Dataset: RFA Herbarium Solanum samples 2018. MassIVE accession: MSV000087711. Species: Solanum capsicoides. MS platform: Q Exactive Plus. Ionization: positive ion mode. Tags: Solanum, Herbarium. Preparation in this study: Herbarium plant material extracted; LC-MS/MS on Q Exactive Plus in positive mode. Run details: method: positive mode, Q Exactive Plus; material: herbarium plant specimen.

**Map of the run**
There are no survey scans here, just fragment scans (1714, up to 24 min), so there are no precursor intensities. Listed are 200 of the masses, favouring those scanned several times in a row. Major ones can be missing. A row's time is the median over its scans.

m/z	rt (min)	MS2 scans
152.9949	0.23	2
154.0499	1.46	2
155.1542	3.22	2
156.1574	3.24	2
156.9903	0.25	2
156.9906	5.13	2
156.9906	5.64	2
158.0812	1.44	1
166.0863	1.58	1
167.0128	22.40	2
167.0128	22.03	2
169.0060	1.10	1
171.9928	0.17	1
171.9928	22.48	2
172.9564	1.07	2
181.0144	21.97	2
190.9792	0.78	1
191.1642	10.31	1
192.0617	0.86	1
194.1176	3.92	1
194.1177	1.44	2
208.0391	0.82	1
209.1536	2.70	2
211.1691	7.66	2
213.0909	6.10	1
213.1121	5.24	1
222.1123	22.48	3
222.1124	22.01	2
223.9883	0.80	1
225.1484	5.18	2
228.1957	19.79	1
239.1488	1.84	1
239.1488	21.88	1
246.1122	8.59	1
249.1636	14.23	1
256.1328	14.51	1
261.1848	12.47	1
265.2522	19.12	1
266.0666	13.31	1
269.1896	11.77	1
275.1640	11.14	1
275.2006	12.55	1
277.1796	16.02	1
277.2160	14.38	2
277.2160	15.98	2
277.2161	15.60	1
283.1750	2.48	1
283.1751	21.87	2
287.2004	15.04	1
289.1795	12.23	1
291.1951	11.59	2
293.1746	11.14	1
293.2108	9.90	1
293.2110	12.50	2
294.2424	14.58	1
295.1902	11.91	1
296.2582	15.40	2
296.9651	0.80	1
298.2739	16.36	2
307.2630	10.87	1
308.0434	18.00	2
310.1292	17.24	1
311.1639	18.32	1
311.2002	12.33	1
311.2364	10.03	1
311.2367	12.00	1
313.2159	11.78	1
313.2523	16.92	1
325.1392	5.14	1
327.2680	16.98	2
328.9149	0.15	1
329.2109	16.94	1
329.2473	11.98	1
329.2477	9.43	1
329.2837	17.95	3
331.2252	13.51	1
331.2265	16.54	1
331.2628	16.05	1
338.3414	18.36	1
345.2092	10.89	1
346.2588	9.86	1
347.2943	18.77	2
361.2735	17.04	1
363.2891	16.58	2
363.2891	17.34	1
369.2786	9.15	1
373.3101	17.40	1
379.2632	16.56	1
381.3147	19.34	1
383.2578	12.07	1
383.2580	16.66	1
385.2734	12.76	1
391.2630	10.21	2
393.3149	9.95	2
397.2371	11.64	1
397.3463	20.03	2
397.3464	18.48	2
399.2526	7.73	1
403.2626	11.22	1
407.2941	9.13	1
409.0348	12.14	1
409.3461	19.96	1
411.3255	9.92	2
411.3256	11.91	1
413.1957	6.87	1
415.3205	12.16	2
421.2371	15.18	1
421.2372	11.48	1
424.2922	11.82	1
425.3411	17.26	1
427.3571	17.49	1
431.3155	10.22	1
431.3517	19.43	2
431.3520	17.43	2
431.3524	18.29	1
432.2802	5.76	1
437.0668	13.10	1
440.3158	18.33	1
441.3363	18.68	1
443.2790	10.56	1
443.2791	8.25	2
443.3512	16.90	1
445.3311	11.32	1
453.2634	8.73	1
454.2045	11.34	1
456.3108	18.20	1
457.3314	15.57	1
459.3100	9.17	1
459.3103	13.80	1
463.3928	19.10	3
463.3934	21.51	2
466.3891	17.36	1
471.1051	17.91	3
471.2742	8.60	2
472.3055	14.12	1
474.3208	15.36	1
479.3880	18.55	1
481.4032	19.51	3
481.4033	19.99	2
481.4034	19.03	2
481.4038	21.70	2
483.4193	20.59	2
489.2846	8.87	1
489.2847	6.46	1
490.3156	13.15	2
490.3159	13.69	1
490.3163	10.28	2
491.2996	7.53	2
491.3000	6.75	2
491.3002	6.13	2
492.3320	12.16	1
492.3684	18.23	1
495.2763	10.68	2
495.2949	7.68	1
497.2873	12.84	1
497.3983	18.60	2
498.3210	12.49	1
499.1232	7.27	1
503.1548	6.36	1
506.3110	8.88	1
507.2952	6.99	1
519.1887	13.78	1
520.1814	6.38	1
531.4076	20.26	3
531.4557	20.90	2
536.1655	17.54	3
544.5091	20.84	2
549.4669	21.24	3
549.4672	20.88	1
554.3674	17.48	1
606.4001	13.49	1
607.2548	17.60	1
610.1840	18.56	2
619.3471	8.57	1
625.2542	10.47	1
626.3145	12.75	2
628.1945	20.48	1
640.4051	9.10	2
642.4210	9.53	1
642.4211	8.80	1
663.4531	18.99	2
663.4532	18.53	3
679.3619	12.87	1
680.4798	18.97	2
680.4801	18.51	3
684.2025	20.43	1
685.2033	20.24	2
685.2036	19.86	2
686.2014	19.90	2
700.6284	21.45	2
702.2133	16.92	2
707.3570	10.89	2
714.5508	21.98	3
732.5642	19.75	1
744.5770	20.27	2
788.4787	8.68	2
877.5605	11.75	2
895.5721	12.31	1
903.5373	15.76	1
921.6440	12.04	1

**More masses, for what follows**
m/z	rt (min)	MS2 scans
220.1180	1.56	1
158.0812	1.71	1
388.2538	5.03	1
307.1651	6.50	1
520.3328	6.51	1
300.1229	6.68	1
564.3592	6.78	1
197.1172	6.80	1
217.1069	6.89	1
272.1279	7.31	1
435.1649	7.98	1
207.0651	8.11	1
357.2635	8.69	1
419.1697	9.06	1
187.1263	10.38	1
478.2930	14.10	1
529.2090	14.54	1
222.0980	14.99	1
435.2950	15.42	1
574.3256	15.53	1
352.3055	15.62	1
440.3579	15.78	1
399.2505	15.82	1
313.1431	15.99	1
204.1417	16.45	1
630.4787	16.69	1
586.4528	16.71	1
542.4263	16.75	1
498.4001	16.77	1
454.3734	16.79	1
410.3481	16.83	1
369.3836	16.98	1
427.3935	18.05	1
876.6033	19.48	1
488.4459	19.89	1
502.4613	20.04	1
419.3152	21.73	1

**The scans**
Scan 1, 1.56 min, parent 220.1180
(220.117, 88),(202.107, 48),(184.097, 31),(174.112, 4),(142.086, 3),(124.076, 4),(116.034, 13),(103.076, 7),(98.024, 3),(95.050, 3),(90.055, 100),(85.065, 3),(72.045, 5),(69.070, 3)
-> Putatively pantothenic acid (C9H17NO5, [M+H]+): CC(C)(CO)C(O)C(=O)NCCC(=O)O.
Peak assignments: 220.117 C9H18NO5+ (precursor) | 202.107 C9H16NO4+ loss of H2O | 184.097 C9H14NO3+ loss of 2 H2O | 174.112 C8H16NO3+ loss of CH2O2 | 142.086 C7H12NO2+ loss of C2H6O3 | 124.076 C7H10NO+ | 116.034 C4H6NO3+ loss of C5H12O2 | 103.076 C5H11O2+ loss of C4H7NO3 | 98.024 C4H4NO2+ | 95.050 C6H7O+ | 90.055 C3H8NO2+ loss of C6H10O3 | 85.065 C5H9O+ loss of C4H9NO4 | 72.045 C3H6NO+ loss of C6H12O4 | 69.070 C5H9+ loss of C4H9NO5

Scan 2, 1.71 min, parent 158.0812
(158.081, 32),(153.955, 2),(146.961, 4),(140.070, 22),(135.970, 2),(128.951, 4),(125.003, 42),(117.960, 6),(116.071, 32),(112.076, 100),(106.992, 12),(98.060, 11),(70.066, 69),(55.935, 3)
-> Likely N-acetylproline, CC(=O)N1CCCC1C(=O)O (C7H11NO3, [M+H]+).
Chance of each structure for C7H11NO3 [M+H]+: 80% N-acetylproline, CC(=O)N1CCCC1C(=O)O | 20% none of these
Peak assignments: 158.081 C7H12NO3+ (precursor) | 140.070 C7H10NO2+ loss of H2O | 116.071 C5H10NO2+ loss of C2H2O | 112.076 C6H10NO+ loss of CH2O2 | 98.060 C5H8NO+ loss of C2H4O2 | 70.066 C4H8N+ pyrrolinium (proline/pyrrolidine immonium)

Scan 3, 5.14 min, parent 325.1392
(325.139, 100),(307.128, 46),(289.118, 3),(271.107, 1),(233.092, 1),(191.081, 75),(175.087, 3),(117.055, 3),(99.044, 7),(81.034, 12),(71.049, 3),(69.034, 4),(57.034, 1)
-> Likely Quinoxalinedione + 2Methyl +, Cc1cc2[nH]c(=O)c(=O)n(CC(O)C(O)C(O)CO)c2cc1C (C15H20N2O6, [M+H]+).
Chance of each structure for C15H20N2O6 [M+H]+: 84% Quinoxalinedione + 2Methyl +, Cc1cc2[nH]c(=O)c(=O)n(CC(O)C(O)C(O)CO)c2cc1C | 16% none of these
Peak assignments: 325.139 C15H21N2O6+ (precursor) | 307.128 C15H19N2O5+ loss of H2O | 191.081 C10H11N2O2+ loss of C5H10O4 | 175.087 C10H11N2O+ loss of C5H10O5 | 117.055 C5H9O3+ | 99.044 C5H7O2+ | 81.034 C5H5O+ | 71.049 C4H7O+ | 69.034 C4H5O+

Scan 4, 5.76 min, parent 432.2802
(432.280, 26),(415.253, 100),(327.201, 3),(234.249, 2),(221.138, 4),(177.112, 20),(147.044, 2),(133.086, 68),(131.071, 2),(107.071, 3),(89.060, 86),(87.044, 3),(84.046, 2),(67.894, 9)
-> [M+NH4]+ of C18H38O10; best candidate, uncertain: Nonaethylene glycol, OCCOCCOCCOCCOCCOCCOCCOCCOCCO.
Chance of each structure for C18H38O10 [M+NH4]+: 51% Nonaethylene glycol, OCCOCCOCCOCCOCCOCCOCCOCCOCCO | 49% none of these
Peak assignments: 432.280 C18H42NO10+ (precursor) | 415.253 C18H39O10+ loss of NH3 | 221.138 C10H21O5+ | 177.112 C8H17O4+ | 133.086 C6H13O3+ | 89.060 C4H9O2+

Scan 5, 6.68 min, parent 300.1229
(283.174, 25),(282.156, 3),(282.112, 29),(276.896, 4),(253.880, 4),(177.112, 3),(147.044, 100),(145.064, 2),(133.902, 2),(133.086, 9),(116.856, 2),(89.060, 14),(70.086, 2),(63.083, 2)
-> Likely N-trans-p-coumaroyloctopamine, O=C(C=Cc1ccc(O)cc1)NCC(O)c1ccc(O)cc1 or a close isomer (C17H17NO4, [M+H]+).
Chance of each structure for C17H17NO4 [M+H]+: 26% N-trans-p-coumaroyloctopamine, O=C(C=Cc1ccc(O)cc1)NCC(O)c1ccc(O)cc1 | 74% none of these
Peak assignments: 282.112 C17H16NO3+ loss of H2O | 147.044 C9H7O2+ loss of C8H11NO2

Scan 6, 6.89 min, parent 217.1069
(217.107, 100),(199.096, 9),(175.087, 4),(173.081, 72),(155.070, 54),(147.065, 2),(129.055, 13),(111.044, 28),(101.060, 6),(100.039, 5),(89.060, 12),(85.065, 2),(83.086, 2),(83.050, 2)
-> [M+H]+ of C10H16O5; best candidate, uncertain: Lactone G (AA-DEG), O=C1CCCCC(=O)OCCOCCO1.
Chance of each structure for C10H16O5 [M+H]+: 62% Lactone G (AA-DEG), O=C1CCCCC(=O)OCCOCCO1 | 38% none of these
Peak assignments: 217.107 C10H17O5+ (precursor) | 199.096 C10H15O4+ loss of H2O | 173.081 C8H13O4+ loss of C2H4O | 155.070 C8H11O3+ loss of C2H6O2 | 129.055 C6H9O3+ loss of C4H8O2 | 111.044 C6H7O2+ loss of C4H10O3 | 101.060 C5H9O2+ loss of C5H8O3 | 89.060 C4H9O2+ loss of C6H8O3

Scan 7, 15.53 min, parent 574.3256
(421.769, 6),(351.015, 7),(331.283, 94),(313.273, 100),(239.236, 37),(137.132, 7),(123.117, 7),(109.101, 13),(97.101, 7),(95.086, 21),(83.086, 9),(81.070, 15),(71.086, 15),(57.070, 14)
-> Tentatively the lipid SQMG 16:0 (C25H48O11S, [M+NH4]+).
Peak assignments: 331.283 C19H39O4+ | 313.273 C19H37O3+ | 239.236 C16H31O+ | 137.132 C10H17+ | 123.117 C9H15+ | 109.101 C8H13+ | 97.101 C7H13+ | 95.086 C7H11+ | 83.086 C6H11+ | 81.070 C6H9+ | 71.086 C5H11+ | 57.070 C4H9+

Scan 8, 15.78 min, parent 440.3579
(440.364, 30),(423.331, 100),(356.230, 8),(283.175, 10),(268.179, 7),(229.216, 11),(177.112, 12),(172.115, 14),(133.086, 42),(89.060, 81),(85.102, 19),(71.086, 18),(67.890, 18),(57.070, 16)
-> Tentatively CCCCCCCCCCOCCOCCOCCOCCOCCOCCO or a related isomer (C22H46O7, [M+NH4]+). Likely class: Organooxygen compounds.
Peak assignments: 423.331 C22H47O7+ loss of NH3 | 283.175 C12H27O7+ loss of C10H23N | 229.216 C14H29O2+ | 177.112 C8H17O4+ | 133.086 C6H13O3+ | 89.060 C4H9O2+ | 85.102 C6H13+ | 71.086 C5H11+ | 57.070 C4H9+

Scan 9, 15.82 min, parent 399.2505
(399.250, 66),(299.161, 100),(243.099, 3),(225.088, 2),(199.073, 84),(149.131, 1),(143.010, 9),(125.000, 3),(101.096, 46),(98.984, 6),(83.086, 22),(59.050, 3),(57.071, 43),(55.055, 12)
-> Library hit: Tri(butoxyethyl)phosphate; C18H39O7P; [M+H]+; CCCCOCCOP(=O)(OCCOCCCC)OCCOCCCC.
Peak assignments: 399.250 C18H40O7P+ (precursor) | 299.161 C12H28O6P+ loss of C6H12O | 243.099 C8H20O6P+ loss of C10H20O | 225.088 C8H18O5P+ loss of C10H22O2 | 199.073 C6H16O5P+ | 143.010 C2H8O5P+ | 125.000 C2H6O4P+ | 101.096 C6H13O+ | 98.984 H4O4P+ | 83.086 C6H11+ | 59.050 C3H7O+ | 57.071 C4H9+ | 55.055 C4H7+

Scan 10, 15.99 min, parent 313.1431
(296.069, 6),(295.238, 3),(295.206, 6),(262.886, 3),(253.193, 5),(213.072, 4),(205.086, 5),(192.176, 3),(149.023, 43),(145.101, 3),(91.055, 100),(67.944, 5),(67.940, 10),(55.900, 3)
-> Benzyl butyl phthalate, CCCCOC(=O)c1ccccc1C(=O)OCc1ccccc1 or a close isomer (C19H20O4, [M+H]+).
Peak assignments: 205.086 C12H13O3+ loss of C7H8O | 149.023 C8H5O3+ loss of C11H16O | 91.055 C7H7+

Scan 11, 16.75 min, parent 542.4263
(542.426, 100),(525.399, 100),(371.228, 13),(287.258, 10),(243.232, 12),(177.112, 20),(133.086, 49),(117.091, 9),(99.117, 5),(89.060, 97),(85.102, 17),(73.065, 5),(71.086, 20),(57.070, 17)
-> Tentatively CCCCCCCCCCCOCCOCCOCCOCCOCCOCCOCCOCCO or a related isomer (C27H56O9, [M+NH4]+).
Peak assignments: 542.426 C27H60NO9+ (precursor) | 525.399 C27H57O9+ loss of NH3 | 371.228 C16H35O9+ loss of C11H25N | 287.258 C17H35O3+ | 243.232 C15H31O2+ | 177.112 C8H17O4+ | 133.086 C6H13O3+ | 117.091 C6H13O2+ | 99.117 C7H15+ | 89.060 C4H9O2+ | 85.102 C6H13+ | 73.065 C4H9O+ | 71.086 C5H11+ | 57.070 C4H9+

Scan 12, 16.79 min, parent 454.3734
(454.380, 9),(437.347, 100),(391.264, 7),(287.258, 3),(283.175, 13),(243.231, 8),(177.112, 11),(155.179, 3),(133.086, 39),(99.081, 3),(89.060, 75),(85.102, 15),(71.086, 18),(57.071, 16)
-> Tentatively CCCCCCCCCCCOCCOCCOCCOCCOCCOCCO or a related isomer (C23H48O7, [M+NH4]+). Likely class: Organooxygen compounds.
Peak assignments: 437.347 C23H49O7+ loss of NH3 | 283.175 C12H27O7+ loss of C11H25N | 243.231 C15H31O2+ | 177.112 C8H17O4+ | 133.086 C6H13O3+ | 89.060 C4H9O2+ | 85.102 C6H13+ | 71.086 C5H11+ | 57.071 C4H9+

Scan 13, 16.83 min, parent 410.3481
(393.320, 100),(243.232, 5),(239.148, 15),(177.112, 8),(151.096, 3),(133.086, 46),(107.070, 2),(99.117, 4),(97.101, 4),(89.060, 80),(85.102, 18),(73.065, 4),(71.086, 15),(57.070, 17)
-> Tentatively 2-[2-[2-[2-(2-undecoxyethoxy)ethoxy]ethoxy]ethoxy]ethanol, CCCCCCCCCCCOCCOCCOCCOCCOCCO or a related isomer (C21H44O6, [M+NH4]+). Likely class: Organooxygen compounds.
Peak assignments: 393.320 C21H45O6+ loss of NH3 | 239.148 C10H23O6+ loss of C11H25N | 99.117 C7H15+ | 97.101 C7H13+ | 85.102 C6H13+ | 73.065 C4H9O+ | 71.086 C5H11+ | 57.070 C4H9+

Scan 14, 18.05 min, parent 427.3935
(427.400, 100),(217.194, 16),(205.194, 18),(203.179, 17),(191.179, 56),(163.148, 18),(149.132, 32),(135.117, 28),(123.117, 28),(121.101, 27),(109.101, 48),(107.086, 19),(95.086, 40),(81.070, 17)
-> Level 3: C30H50O | [M+H]+ | lanosterol or isomer | CC(C)=CCCC(C)C1CCC2(C)C3=C(CCC12C)C1(C)CCC(O)C(C)(C)C1CC3.
Peak assignments: 217.194 C16H25+ | 205.194 C15H25+ | 203.179 C15H23+ | 191.179 C14H23+ | 163.148 C12H19+ | 149.132 C11H17+ | 135.117 C10H15+ | 123.117 C9H15+ | 109.101 C8H13+ | 107.086 C8H11+ | 95.086 C7H11+

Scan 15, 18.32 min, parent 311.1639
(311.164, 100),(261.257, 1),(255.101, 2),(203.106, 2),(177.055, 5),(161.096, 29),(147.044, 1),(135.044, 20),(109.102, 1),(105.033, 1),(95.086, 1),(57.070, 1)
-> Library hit: Avobenzone; C20H22O3; [M+H]+; COc1ccc(C(=O)CC(=O)c2ccc(C(C)(C)C)cc2)cc1.
Peak assignments: 311.164 C20H23O3+ (precursor) | 255.101 C16H15O3+ loss of C4H8 | 203.106 C13H15O2+ loss of C7H8O | 177.055 C10H9O3+ loss of C10H14 | 161.096 C11H13O+ loss of C9H10O2 | 147.044 C9H7O2+ loss of C11H16O | 135.044 C8H7O2+ methylenedioxybenzyl or methoxybenzoyl | 109.102 C8H13+ | 105.033 C7H5O+ benzoyl | 95.086 C7H11+

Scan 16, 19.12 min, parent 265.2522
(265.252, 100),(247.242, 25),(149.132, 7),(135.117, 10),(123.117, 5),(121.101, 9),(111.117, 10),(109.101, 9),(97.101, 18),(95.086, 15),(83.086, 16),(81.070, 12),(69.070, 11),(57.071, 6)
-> C18H34O2, seen as [M+H-H2O]+: FA 18:1.
Peak assignments: 265.252 C18H33O+ (precursor) | 247.242 C18H31+ loss of H2O | 149.132 C11H17+ loss of C7H16O | 135.117 C10H15+ loss of C8H18O | 123.117 C9H15+ loss of C9H18O | 111.117 C8H15+ loss of C10H18O | 109.101 C8H13+ loss of C10H20O | 97.101 C7H13+ loss of C11H20O | 95.086 C7H11+ loss of C11H22O | 83.086 C6H11+ loss of C12H22O | 81.070 C6H9+ loss of C12H24O | 69.070 C5H9+ loss of C13H24O | 57.071 C4H9+

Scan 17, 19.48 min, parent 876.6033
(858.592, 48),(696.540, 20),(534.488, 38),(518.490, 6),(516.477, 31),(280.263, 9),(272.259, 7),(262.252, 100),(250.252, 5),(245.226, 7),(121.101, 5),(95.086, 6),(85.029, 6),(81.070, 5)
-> Tentatively the lipid Hex2Cer 34:2;O3 (C46H85NO14, [M+H]+).
Peak assignments: 858.592 C46H84NO13+ loss of H2O | 696.540 C40H74NO8+ loss of C6H12O6 | 534.488 C34H64NO3+ | 516.477 C34H62NO2+ | 280.263 C18H34NO+ | 272.259 C16H34NO2+ | 262.252 C18H32N+ | 250.252 C17H32N+ | 245.226 C18H29+ | 95.086 C7H11+ | 85.029 C4H5O2+ | 81.070 C6H9+

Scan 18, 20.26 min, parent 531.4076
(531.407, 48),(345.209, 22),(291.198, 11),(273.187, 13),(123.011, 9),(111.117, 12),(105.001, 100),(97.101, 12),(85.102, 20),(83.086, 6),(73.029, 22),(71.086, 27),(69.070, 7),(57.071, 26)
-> Level 3: C30H58O5S | [M+H]+ | CCCCCCCCCCCCOC(=O)CCSCCC(=O)OCCCCCCC(O)CCCCC or isomer Chain, branch and double-bond positions are not determined.
Peak assignments: 531.407 C30H59O5S+ (precursor) | 345.209 C18H33O4S+ loss of C12H26O | 291.198 C15H31O3S+ | 273.187 C15H29O2S+ | 123.011 C3H7O3S+ | 111.117 C8H15+ | 105.001 C3H5O2S+ | 97.101 C7H13+ | 85.102 C6H13+ | 83.086 C6H11+ | 73.029 C3H5O2+ | 71.086 C5H11+

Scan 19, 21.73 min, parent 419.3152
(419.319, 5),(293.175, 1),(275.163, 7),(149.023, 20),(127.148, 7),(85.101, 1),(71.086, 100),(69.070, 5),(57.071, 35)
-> Tentatively Diisononyl phthalate, CC(C)CCCCCCOC(=O)c1ccccc1C(=O)OCCCCCCC(C)C or a related isomer (C26H42O4, [M+H]+).
Peak assignments: 419.319 C26H43O4+ (precursor) | 149.023 C8H5O3+ | 127.148 C9H19+ | 71.086 C5H11+ | 69.070 C5H9+ | 57.071 C4H9+

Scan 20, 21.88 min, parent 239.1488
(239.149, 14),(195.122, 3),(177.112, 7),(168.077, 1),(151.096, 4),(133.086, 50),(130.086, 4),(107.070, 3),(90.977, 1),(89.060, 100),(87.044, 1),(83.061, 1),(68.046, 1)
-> Likely pentaethylene glycol, OCCOCCOCCOCCOCCO (C10H22O6, [M+H]+).
Chance of each structure for C10H22O6 [M+H]+: 90% pentaethylene glycol, OCCOCCOCCOCCOCCO | 10% none of these
Peak assignments: 239.149 C10H23O6+ (precursor) | 177.112 C8H17O4+ loss of C2H6O2 | 133.086 C6H13O3+ loss of C4H10O3 | 89.060 C4H9O2+ loss of C6H14O4

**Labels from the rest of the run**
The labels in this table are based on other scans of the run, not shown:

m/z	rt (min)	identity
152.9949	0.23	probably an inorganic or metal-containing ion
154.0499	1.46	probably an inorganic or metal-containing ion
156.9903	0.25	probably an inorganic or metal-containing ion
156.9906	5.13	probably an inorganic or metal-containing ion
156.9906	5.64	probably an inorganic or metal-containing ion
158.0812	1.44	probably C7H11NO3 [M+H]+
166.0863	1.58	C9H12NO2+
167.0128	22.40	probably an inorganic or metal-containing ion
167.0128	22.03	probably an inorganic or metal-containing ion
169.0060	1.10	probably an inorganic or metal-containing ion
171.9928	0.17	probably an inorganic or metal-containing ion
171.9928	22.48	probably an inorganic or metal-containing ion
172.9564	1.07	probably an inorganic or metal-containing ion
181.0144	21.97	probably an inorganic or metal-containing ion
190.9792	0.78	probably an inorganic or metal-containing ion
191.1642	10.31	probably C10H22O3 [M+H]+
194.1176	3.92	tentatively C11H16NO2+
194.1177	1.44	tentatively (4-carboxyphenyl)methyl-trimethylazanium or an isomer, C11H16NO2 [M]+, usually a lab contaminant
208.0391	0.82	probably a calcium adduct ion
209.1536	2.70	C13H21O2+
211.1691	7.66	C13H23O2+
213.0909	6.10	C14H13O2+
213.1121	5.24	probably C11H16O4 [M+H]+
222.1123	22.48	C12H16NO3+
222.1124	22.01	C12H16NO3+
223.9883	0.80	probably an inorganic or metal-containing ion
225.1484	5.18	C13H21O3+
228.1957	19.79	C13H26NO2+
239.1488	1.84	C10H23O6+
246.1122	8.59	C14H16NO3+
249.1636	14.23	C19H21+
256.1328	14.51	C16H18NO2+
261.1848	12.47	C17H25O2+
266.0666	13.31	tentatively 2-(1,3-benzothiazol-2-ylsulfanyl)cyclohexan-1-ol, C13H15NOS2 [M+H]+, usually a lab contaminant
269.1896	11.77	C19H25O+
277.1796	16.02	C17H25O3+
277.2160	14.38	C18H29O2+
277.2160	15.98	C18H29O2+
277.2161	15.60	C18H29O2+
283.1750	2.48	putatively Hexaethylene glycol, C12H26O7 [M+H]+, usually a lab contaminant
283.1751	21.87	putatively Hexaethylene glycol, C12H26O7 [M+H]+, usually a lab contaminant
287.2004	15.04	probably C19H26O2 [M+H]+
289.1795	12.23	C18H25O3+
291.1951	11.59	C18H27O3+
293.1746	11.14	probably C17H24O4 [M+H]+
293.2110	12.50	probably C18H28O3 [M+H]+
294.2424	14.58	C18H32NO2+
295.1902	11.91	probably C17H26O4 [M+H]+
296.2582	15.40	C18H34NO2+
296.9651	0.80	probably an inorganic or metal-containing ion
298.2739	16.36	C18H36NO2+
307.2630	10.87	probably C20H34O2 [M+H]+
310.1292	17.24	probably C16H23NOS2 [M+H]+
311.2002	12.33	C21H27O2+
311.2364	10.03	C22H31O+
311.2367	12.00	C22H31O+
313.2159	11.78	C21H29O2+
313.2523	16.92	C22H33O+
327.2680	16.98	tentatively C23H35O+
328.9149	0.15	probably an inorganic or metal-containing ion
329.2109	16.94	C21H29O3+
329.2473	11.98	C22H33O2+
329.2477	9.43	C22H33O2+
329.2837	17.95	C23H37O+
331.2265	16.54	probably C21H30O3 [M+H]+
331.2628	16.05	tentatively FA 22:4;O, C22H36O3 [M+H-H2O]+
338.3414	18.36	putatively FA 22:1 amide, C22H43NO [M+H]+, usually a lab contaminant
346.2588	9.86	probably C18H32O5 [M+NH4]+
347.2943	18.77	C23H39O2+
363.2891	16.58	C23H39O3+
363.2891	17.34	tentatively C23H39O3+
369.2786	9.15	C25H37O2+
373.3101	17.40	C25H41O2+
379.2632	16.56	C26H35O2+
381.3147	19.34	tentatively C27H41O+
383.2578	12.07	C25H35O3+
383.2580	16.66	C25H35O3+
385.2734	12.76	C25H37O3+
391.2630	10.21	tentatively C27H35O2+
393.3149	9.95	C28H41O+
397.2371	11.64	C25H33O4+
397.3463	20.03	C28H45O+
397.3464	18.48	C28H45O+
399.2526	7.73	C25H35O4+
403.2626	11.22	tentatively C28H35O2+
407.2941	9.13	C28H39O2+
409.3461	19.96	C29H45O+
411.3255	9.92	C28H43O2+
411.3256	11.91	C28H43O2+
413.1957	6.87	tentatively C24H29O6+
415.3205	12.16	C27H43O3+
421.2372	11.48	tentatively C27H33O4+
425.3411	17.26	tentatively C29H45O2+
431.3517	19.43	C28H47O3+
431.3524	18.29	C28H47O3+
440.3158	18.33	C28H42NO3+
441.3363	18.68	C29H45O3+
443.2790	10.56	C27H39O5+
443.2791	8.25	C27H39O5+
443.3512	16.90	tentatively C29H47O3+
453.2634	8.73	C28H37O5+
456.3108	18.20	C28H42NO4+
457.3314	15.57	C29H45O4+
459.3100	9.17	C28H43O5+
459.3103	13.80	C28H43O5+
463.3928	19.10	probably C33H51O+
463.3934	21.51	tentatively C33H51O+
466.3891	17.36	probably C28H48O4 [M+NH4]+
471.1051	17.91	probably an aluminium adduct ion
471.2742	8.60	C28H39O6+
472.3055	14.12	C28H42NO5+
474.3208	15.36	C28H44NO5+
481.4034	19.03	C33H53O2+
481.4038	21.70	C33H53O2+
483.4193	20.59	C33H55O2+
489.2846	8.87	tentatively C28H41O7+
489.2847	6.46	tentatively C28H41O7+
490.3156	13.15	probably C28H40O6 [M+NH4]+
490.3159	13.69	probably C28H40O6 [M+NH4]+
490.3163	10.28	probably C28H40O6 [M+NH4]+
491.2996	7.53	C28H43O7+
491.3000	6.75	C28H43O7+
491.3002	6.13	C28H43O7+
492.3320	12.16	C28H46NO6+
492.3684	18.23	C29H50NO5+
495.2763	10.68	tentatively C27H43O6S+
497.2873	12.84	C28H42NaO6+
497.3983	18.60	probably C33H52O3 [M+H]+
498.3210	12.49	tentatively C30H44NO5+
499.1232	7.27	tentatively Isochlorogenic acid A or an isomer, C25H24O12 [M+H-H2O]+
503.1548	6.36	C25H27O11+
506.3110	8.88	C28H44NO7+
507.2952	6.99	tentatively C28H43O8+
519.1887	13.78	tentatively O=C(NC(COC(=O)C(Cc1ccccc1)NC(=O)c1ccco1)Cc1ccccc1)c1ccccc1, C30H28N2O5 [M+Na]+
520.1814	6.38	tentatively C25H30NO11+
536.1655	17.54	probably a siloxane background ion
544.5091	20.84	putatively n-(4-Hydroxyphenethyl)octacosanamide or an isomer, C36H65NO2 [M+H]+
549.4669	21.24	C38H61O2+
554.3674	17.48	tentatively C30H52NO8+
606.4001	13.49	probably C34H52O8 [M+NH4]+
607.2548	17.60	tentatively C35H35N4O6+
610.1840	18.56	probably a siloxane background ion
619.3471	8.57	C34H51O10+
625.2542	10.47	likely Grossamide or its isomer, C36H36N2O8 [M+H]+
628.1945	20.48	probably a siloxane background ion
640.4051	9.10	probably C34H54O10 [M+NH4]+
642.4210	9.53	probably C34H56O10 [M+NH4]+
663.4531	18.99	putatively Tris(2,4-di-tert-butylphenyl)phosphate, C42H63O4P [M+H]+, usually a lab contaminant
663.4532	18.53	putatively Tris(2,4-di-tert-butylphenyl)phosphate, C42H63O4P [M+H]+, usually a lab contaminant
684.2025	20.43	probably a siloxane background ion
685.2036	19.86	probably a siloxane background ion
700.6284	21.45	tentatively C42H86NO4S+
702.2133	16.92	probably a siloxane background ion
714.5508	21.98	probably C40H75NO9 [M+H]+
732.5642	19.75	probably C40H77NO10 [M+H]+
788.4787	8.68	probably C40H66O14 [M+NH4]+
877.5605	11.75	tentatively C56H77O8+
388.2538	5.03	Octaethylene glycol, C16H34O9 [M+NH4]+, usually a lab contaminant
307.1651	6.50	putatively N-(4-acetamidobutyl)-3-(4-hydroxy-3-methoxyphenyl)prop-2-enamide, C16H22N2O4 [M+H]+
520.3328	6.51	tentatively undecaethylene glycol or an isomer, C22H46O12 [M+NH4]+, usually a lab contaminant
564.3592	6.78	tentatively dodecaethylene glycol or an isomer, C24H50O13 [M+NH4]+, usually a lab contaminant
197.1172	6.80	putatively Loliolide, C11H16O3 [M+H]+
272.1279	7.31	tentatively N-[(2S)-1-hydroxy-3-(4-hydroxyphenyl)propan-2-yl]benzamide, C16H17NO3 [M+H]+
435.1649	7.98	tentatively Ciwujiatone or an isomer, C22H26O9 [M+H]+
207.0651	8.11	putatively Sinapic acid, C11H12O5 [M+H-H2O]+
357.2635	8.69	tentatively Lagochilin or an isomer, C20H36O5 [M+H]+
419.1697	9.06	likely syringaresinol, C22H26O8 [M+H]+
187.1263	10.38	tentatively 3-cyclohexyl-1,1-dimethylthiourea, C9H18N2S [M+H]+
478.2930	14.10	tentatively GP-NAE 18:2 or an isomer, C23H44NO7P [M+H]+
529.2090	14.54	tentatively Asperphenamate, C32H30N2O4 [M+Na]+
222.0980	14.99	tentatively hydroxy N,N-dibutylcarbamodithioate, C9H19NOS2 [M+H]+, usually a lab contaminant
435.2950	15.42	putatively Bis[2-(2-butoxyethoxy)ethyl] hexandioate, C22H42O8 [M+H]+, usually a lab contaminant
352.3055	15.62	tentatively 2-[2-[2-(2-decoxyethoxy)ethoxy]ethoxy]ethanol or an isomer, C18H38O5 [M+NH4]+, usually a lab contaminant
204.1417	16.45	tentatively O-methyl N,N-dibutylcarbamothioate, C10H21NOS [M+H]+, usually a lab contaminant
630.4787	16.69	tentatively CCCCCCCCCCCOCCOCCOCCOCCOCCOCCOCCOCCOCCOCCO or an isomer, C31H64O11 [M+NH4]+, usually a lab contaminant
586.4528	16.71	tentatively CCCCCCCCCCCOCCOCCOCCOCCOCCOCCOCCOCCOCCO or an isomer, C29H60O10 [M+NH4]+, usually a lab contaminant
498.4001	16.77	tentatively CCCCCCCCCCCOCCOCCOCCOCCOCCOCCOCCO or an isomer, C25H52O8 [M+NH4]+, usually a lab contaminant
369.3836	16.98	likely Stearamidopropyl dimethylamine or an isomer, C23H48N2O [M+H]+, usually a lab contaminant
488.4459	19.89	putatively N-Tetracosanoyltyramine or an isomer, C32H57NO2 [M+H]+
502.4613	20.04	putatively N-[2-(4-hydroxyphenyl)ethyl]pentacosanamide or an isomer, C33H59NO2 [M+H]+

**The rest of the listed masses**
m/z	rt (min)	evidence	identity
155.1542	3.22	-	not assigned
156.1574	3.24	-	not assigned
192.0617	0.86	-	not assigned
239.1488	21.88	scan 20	likely pentaethylene glycol, C10H22O6 [M+H]+, usually a lab contaminant
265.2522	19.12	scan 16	putatively FA 18:1, C18H34O2 [M+H-H2O]+
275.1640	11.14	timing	probably [M+H-H2O]+ of the molecule that gives 293.1746 (C17H24O4)
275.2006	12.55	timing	probably [M+H-H2O]+ of the molecule that gives 293.2110 (C18H28O3)
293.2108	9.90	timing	probably [M+H-2H2O]+ of the molecule that gives 346.2588 (C18H32O5)
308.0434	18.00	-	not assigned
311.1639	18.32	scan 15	putatively Avobenzone, C20H22O3 [M+H]+
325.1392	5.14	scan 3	likely Quinoxalinedione + 2Methyl +, C15H20N2O6 [M+H]+
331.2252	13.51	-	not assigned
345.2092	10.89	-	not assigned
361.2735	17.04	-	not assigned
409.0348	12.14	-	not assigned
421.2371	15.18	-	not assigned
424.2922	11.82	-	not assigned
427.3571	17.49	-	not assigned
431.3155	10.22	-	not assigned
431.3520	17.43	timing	probably [M+H-H2O]+ of the molecule that gives 466.3891 (C28H48O4)
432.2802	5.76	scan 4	tentatively Nonaethylene glycol, C18H38O10 [M+NH4]+, usually a lab contaminant
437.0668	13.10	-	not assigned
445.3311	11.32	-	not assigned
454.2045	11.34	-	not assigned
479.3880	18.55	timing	probably [M+H-H2O]+ of the molecule that gives 497.3983 (C33H52O3)
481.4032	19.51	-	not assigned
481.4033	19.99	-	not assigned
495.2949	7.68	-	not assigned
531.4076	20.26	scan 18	tentatively CCCCCCCCCCCCOC(=O)CCSCCC(=O)OCCCCCCC(O)CCCCC or an isomer, C30H58O5S [M+H]+, usually a lab contaminant
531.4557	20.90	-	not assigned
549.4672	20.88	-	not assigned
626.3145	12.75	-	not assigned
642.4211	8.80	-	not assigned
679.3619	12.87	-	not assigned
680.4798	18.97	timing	probably [M+NH4]+ of the molecule that gives 663.4531 (putatively Tris(2,4-di-tert-butylphenyl)phosphate), usually a lab contaminant
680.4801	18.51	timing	probably [M+NH4]+ of the molecule that gives 663.4532 (putatively Tris(2,4-di-tert-butylphenyl)phosphate), usually a lab contaminant
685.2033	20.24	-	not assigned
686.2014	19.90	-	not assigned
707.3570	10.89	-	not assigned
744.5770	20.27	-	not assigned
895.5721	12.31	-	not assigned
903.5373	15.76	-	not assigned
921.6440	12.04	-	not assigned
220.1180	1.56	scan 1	putatively pantothenic acid, C9H17NO5 [M+H]+
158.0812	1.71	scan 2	likely N-acetylproline, C7H11NO3 [M+H]+
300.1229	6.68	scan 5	likely N-trans-p-coumaroyloctopamine or an isomer, C17H17NO4 [M+H]+
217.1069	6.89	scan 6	tentatively Lactone G (AA-DEG), C10H16O5 [M+H]+, usually a lab contaminant
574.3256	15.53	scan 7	tentatively SQMG 16:0, C25H48O11S [M+NH4]+
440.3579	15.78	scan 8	tentatively CCCCCCCCCCOCCOCCOCCOCCOCCOCCO or an isomer, C22H46O7 [M+NH4]+, usually a lab contaminant
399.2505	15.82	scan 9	putatively Tri(butoxyethyl)phosphate, C18H39O7P [M+H]+, usually a lab contaminant
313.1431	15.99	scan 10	Benzyl butyl phthalate or an isomer, C19H20O4 [M+H]+, usually a lab contaminant
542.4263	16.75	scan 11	tentatively CCCCCCCCCCCOCCOCCOCCOCCOCCOCCOCCOCCO or an isomer, C27H56O9 [M+NH4]+, usually a lab contaminant
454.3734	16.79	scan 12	tentatively CCCCCCCCCCCOCCOCCOCCOCCOCCOCCO or an isomer, C23H48O7 [M+NH4]+, usually a lab contaminant
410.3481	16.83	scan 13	tentatively 2-[2-[2-[2-(2-undecoxyethoxy)ethoxy]ethoxy]ethoxy]ethanol or an isomer, C21H44O6 [M+NH4]+, usually a lab contaminant
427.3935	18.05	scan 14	tentatively lanosterol or an isomer, C30H50O [M+H]+
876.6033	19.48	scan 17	tentatively Hex2Cer 34:2;O3, C46H85NO14 [M+H]+
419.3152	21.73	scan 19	tentatively Diisononyl phthalate or an isomer, C26H42O4 [M+H]+, usually a lab contaminant

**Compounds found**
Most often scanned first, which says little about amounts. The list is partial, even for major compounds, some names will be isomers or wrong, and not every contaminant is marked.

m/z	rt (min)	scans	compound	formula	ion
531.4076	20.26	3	tentatively CCCCCCCCCCCCOC(=O)CCSCCC(=O)OCCCCCCC(O)CCCCC or an isomer, usually a lab contaminant	C30H58O5S	[M+H]+
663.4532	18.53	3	putatively Tris(2,4-di-tert-butylphenyl)phosphate, usually a lab contaminant	C42H63O4P	[M+H]+
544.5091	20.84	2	putatively n-(4-Hydroxyphenethyl)octacosanamide or an isomer	C36H65NO2	[M+H]+
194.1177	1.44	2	tentatively (4-carboxyphenyl)methyl-trimethylazanium or an isomer, usually a lab contaminant	C11H16NO2	[M]+
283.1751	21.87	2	putatively Hexaethylene glycol, usually a lab contaminant	C12H26O7	[M+H]+
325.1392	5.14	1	likely Quinoxalinedione + 2Methyl +	C15H20N2O6	[M+H]+
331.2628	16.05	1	tentatively FA 22:4;O	C22H36O3	[M+H-H2O]+
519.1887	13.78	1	tentatively O=C(NC(COC(=O)C(Cc1ccccc1)NC(=O)c1ccco1)Cc1ccccc1)c1ccccc1	C30H28N2O5	[M+Na]+
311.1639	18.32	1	putatively Avobenzone	C20H22O3	[M+H]+
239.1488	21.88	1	likely pentaethylene glycol, usually a lab contaminant	C10H22O6	[M+H]+
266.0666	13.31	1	tentatively 2-(1,3-benzothiazol-2-ylsulfanyl)cyclohexan-1-ol, usually a lab contaminant	C13H15NOS2	[M+H]+
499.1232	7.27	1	tentatively Isochlorogenic acid A or an isomer	C25H24O12	[M+H-H2O]+
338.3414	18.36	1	putatively FA 22:1 amide, usually a lab contaminant	C22H43NO	[M+H]+
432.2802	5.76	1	tentatively Nonaethylene glycol, usually a lab contaminant	C18H38O10	[M+NH4]+
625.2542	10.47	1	likely Grossamide or its isomer	C36H36N2O8	[M+H]+
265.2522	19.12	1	putatively FA 18:1	C18H34O2	[M+H-H2O]+
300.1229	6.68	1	likely N-trans-p-coumaroyloctopamine or an isomer	C17H17NO4	[M+H]+
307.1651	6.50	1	putatively N-(4-acetamidobutyl)-3-(4-hydroxy-3-methoxyphenyl)prop-2-enamide	C16H22N2O4	[M+H]+
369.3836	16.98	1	likely Stearamidopropyl dimethylamine or an isomer, usually a lab contaminant	C23H48N2O	[M+H]+
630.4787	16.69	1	tentatively CCCCCCCCCCCOCCOCCOCCOCCOCCOCCOCCOCCOCCOCCO or an isomer, usually a lab contaminant	C31H64O11	[M+NH4]+
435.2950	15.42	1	putatively Bis[2-(2-butoxyethoxy)ethyl] hexandioate, usually a lab contaminant	C22H42O8	[M+H]+
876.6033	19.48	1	tentatively Hex2Cer 34:2;O3	C46H85NO14	[M+H]+
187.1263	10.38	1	tentatively 3-cyclohexyl-1,1-dimethylthiourea	C9H18N2S	[M+H]+
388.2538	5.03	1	Octaethylene glycol, usually a lab contaminant	C16H34O9	[M+NH4]+
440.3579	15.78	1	tentatively CCCCCCCCCCOCCOCCOCCOCCOCCOCCO or an isomer, usually a lab contaminant	C22H46O7	[M+NH4]+
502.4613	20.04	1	putatively N-[2-(4-hydroxyphenyl)ethyl]pentacosanamide or an isomer	C33H59NO2	[M+H]+
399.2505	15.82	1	putatively Tri(butoxyethyl)phosphate, usually a lab contaminant	C18H39O7P	[M+H]+
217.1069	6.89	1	tentatively Lactone G (AA-DEG), usually a lab contaminant	C10H16O5	[M+H]+
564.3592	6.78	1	tentatively dodecaethylene glycol or an isomer, usually a lab contaminant	C24H50O13	[M+NH4]+
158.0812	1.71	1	likely N-acetylproline	C7H11NO3	[M+H]+
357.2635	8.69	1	tentatively Lagochilin or an isomer	C20H36O5	[M+H]+
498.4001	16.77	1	tentatively CCCCCCCCCCCOCCOCCOCCOCCOCCOCCOCCO or an isomer, usually a lab contaminant	C25H52O8	[M+NH4]+
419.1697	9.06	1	likely syringaresinol	C22H26O8	[M+H]+
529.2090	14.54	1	tentatively Asperphenamate	C32H30N2O4	[M+Na]+
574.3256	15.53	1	tentatively SQMG 16:0	C25H48O11S	[M+NH4]+
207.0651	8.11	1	putatively Sinapic acid	C11H12O5	[M+H-H2O]+
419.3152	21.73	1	tentatively Diisononyl phthalate or an isomer, usually a lab contaminant	C26H42O4	[M+H]+
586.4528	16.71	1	tentatively CCCCCCCCCCCOCCOCCOCCOCCOCCOCCOCCOCCOCCO or an isomer, usually a lab contaminant	C29H60O10	[M+NH4]+
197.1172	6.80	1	putatively Loliolide	C11H16O3	[M+H]+
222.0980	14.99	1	tentatively hydroxy N,N-dibutylcarbamodithioate, usually a lab contaminant	C9H19NOS2	[M+H]+
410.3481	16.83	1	tentatively 2-[2-[2-[2-(2-undecoxyethoxy)ethoxy]ethoxy]ethoxy]ethanol or an isomer, usually a lab contaminant	C21H44O6	[M+NH4]+
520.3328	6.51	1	tentatively undecaethylene glycol or an isomer, usually a lab contaminant	C22H46O12	[M+NH4]+
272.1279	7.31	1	tentatively N-[(2S)-1-hydroxy-3-(4-hydroxyphenyl)propan-2-yl]benzamide	C16H17NO3	[M+H]+
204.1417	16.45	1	tentatively O-methyl N,N-dibutylcarbamothioate, usually a lab contaminant	C10H21NOS	[M+H]+
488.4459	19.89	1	putatively N-Tetracosanoyltyramine or an isomer	C32H57NO2	[M+H]+
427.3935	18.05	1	tentatively lanosterol or an isomer	C30H50O	[M+H]+
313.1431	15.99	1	Benzyl butyl phthalate or an isomer, usually a lab contaminant	C19H20O4	[M+H]+
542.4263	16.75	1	tentatively CCCCCCCCCCCOCCOCCOCCOCCOCCOCCOCCOCCO or an isomer, usually a lab contaminant	C27H56O9	[M+NH4]+
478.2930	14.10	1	tentatively GP-NAE 18:2 or an isomer	C23H44NO7P	[M+H]+
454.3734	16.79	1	tentatively CCCCCCCCCCCOCCOCCOCCOCCOCCOCCO or an isomer, usually a lab contaminant	C23H48O7	[M+NH4]+
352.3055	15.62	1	tentatively 2-[2-[2-(2-decoxyethoxy)ethoxy]ethoxy]ethanol or an isomer, usually a lab contaminant	C18H38O5	[M+NH4]+
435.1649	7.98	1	tentatively Ciwujiatone or an isomer	C22H26O9	[M+H]+
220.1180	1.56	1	putatively pantothenic acid	C9H17NO5	[M+H]+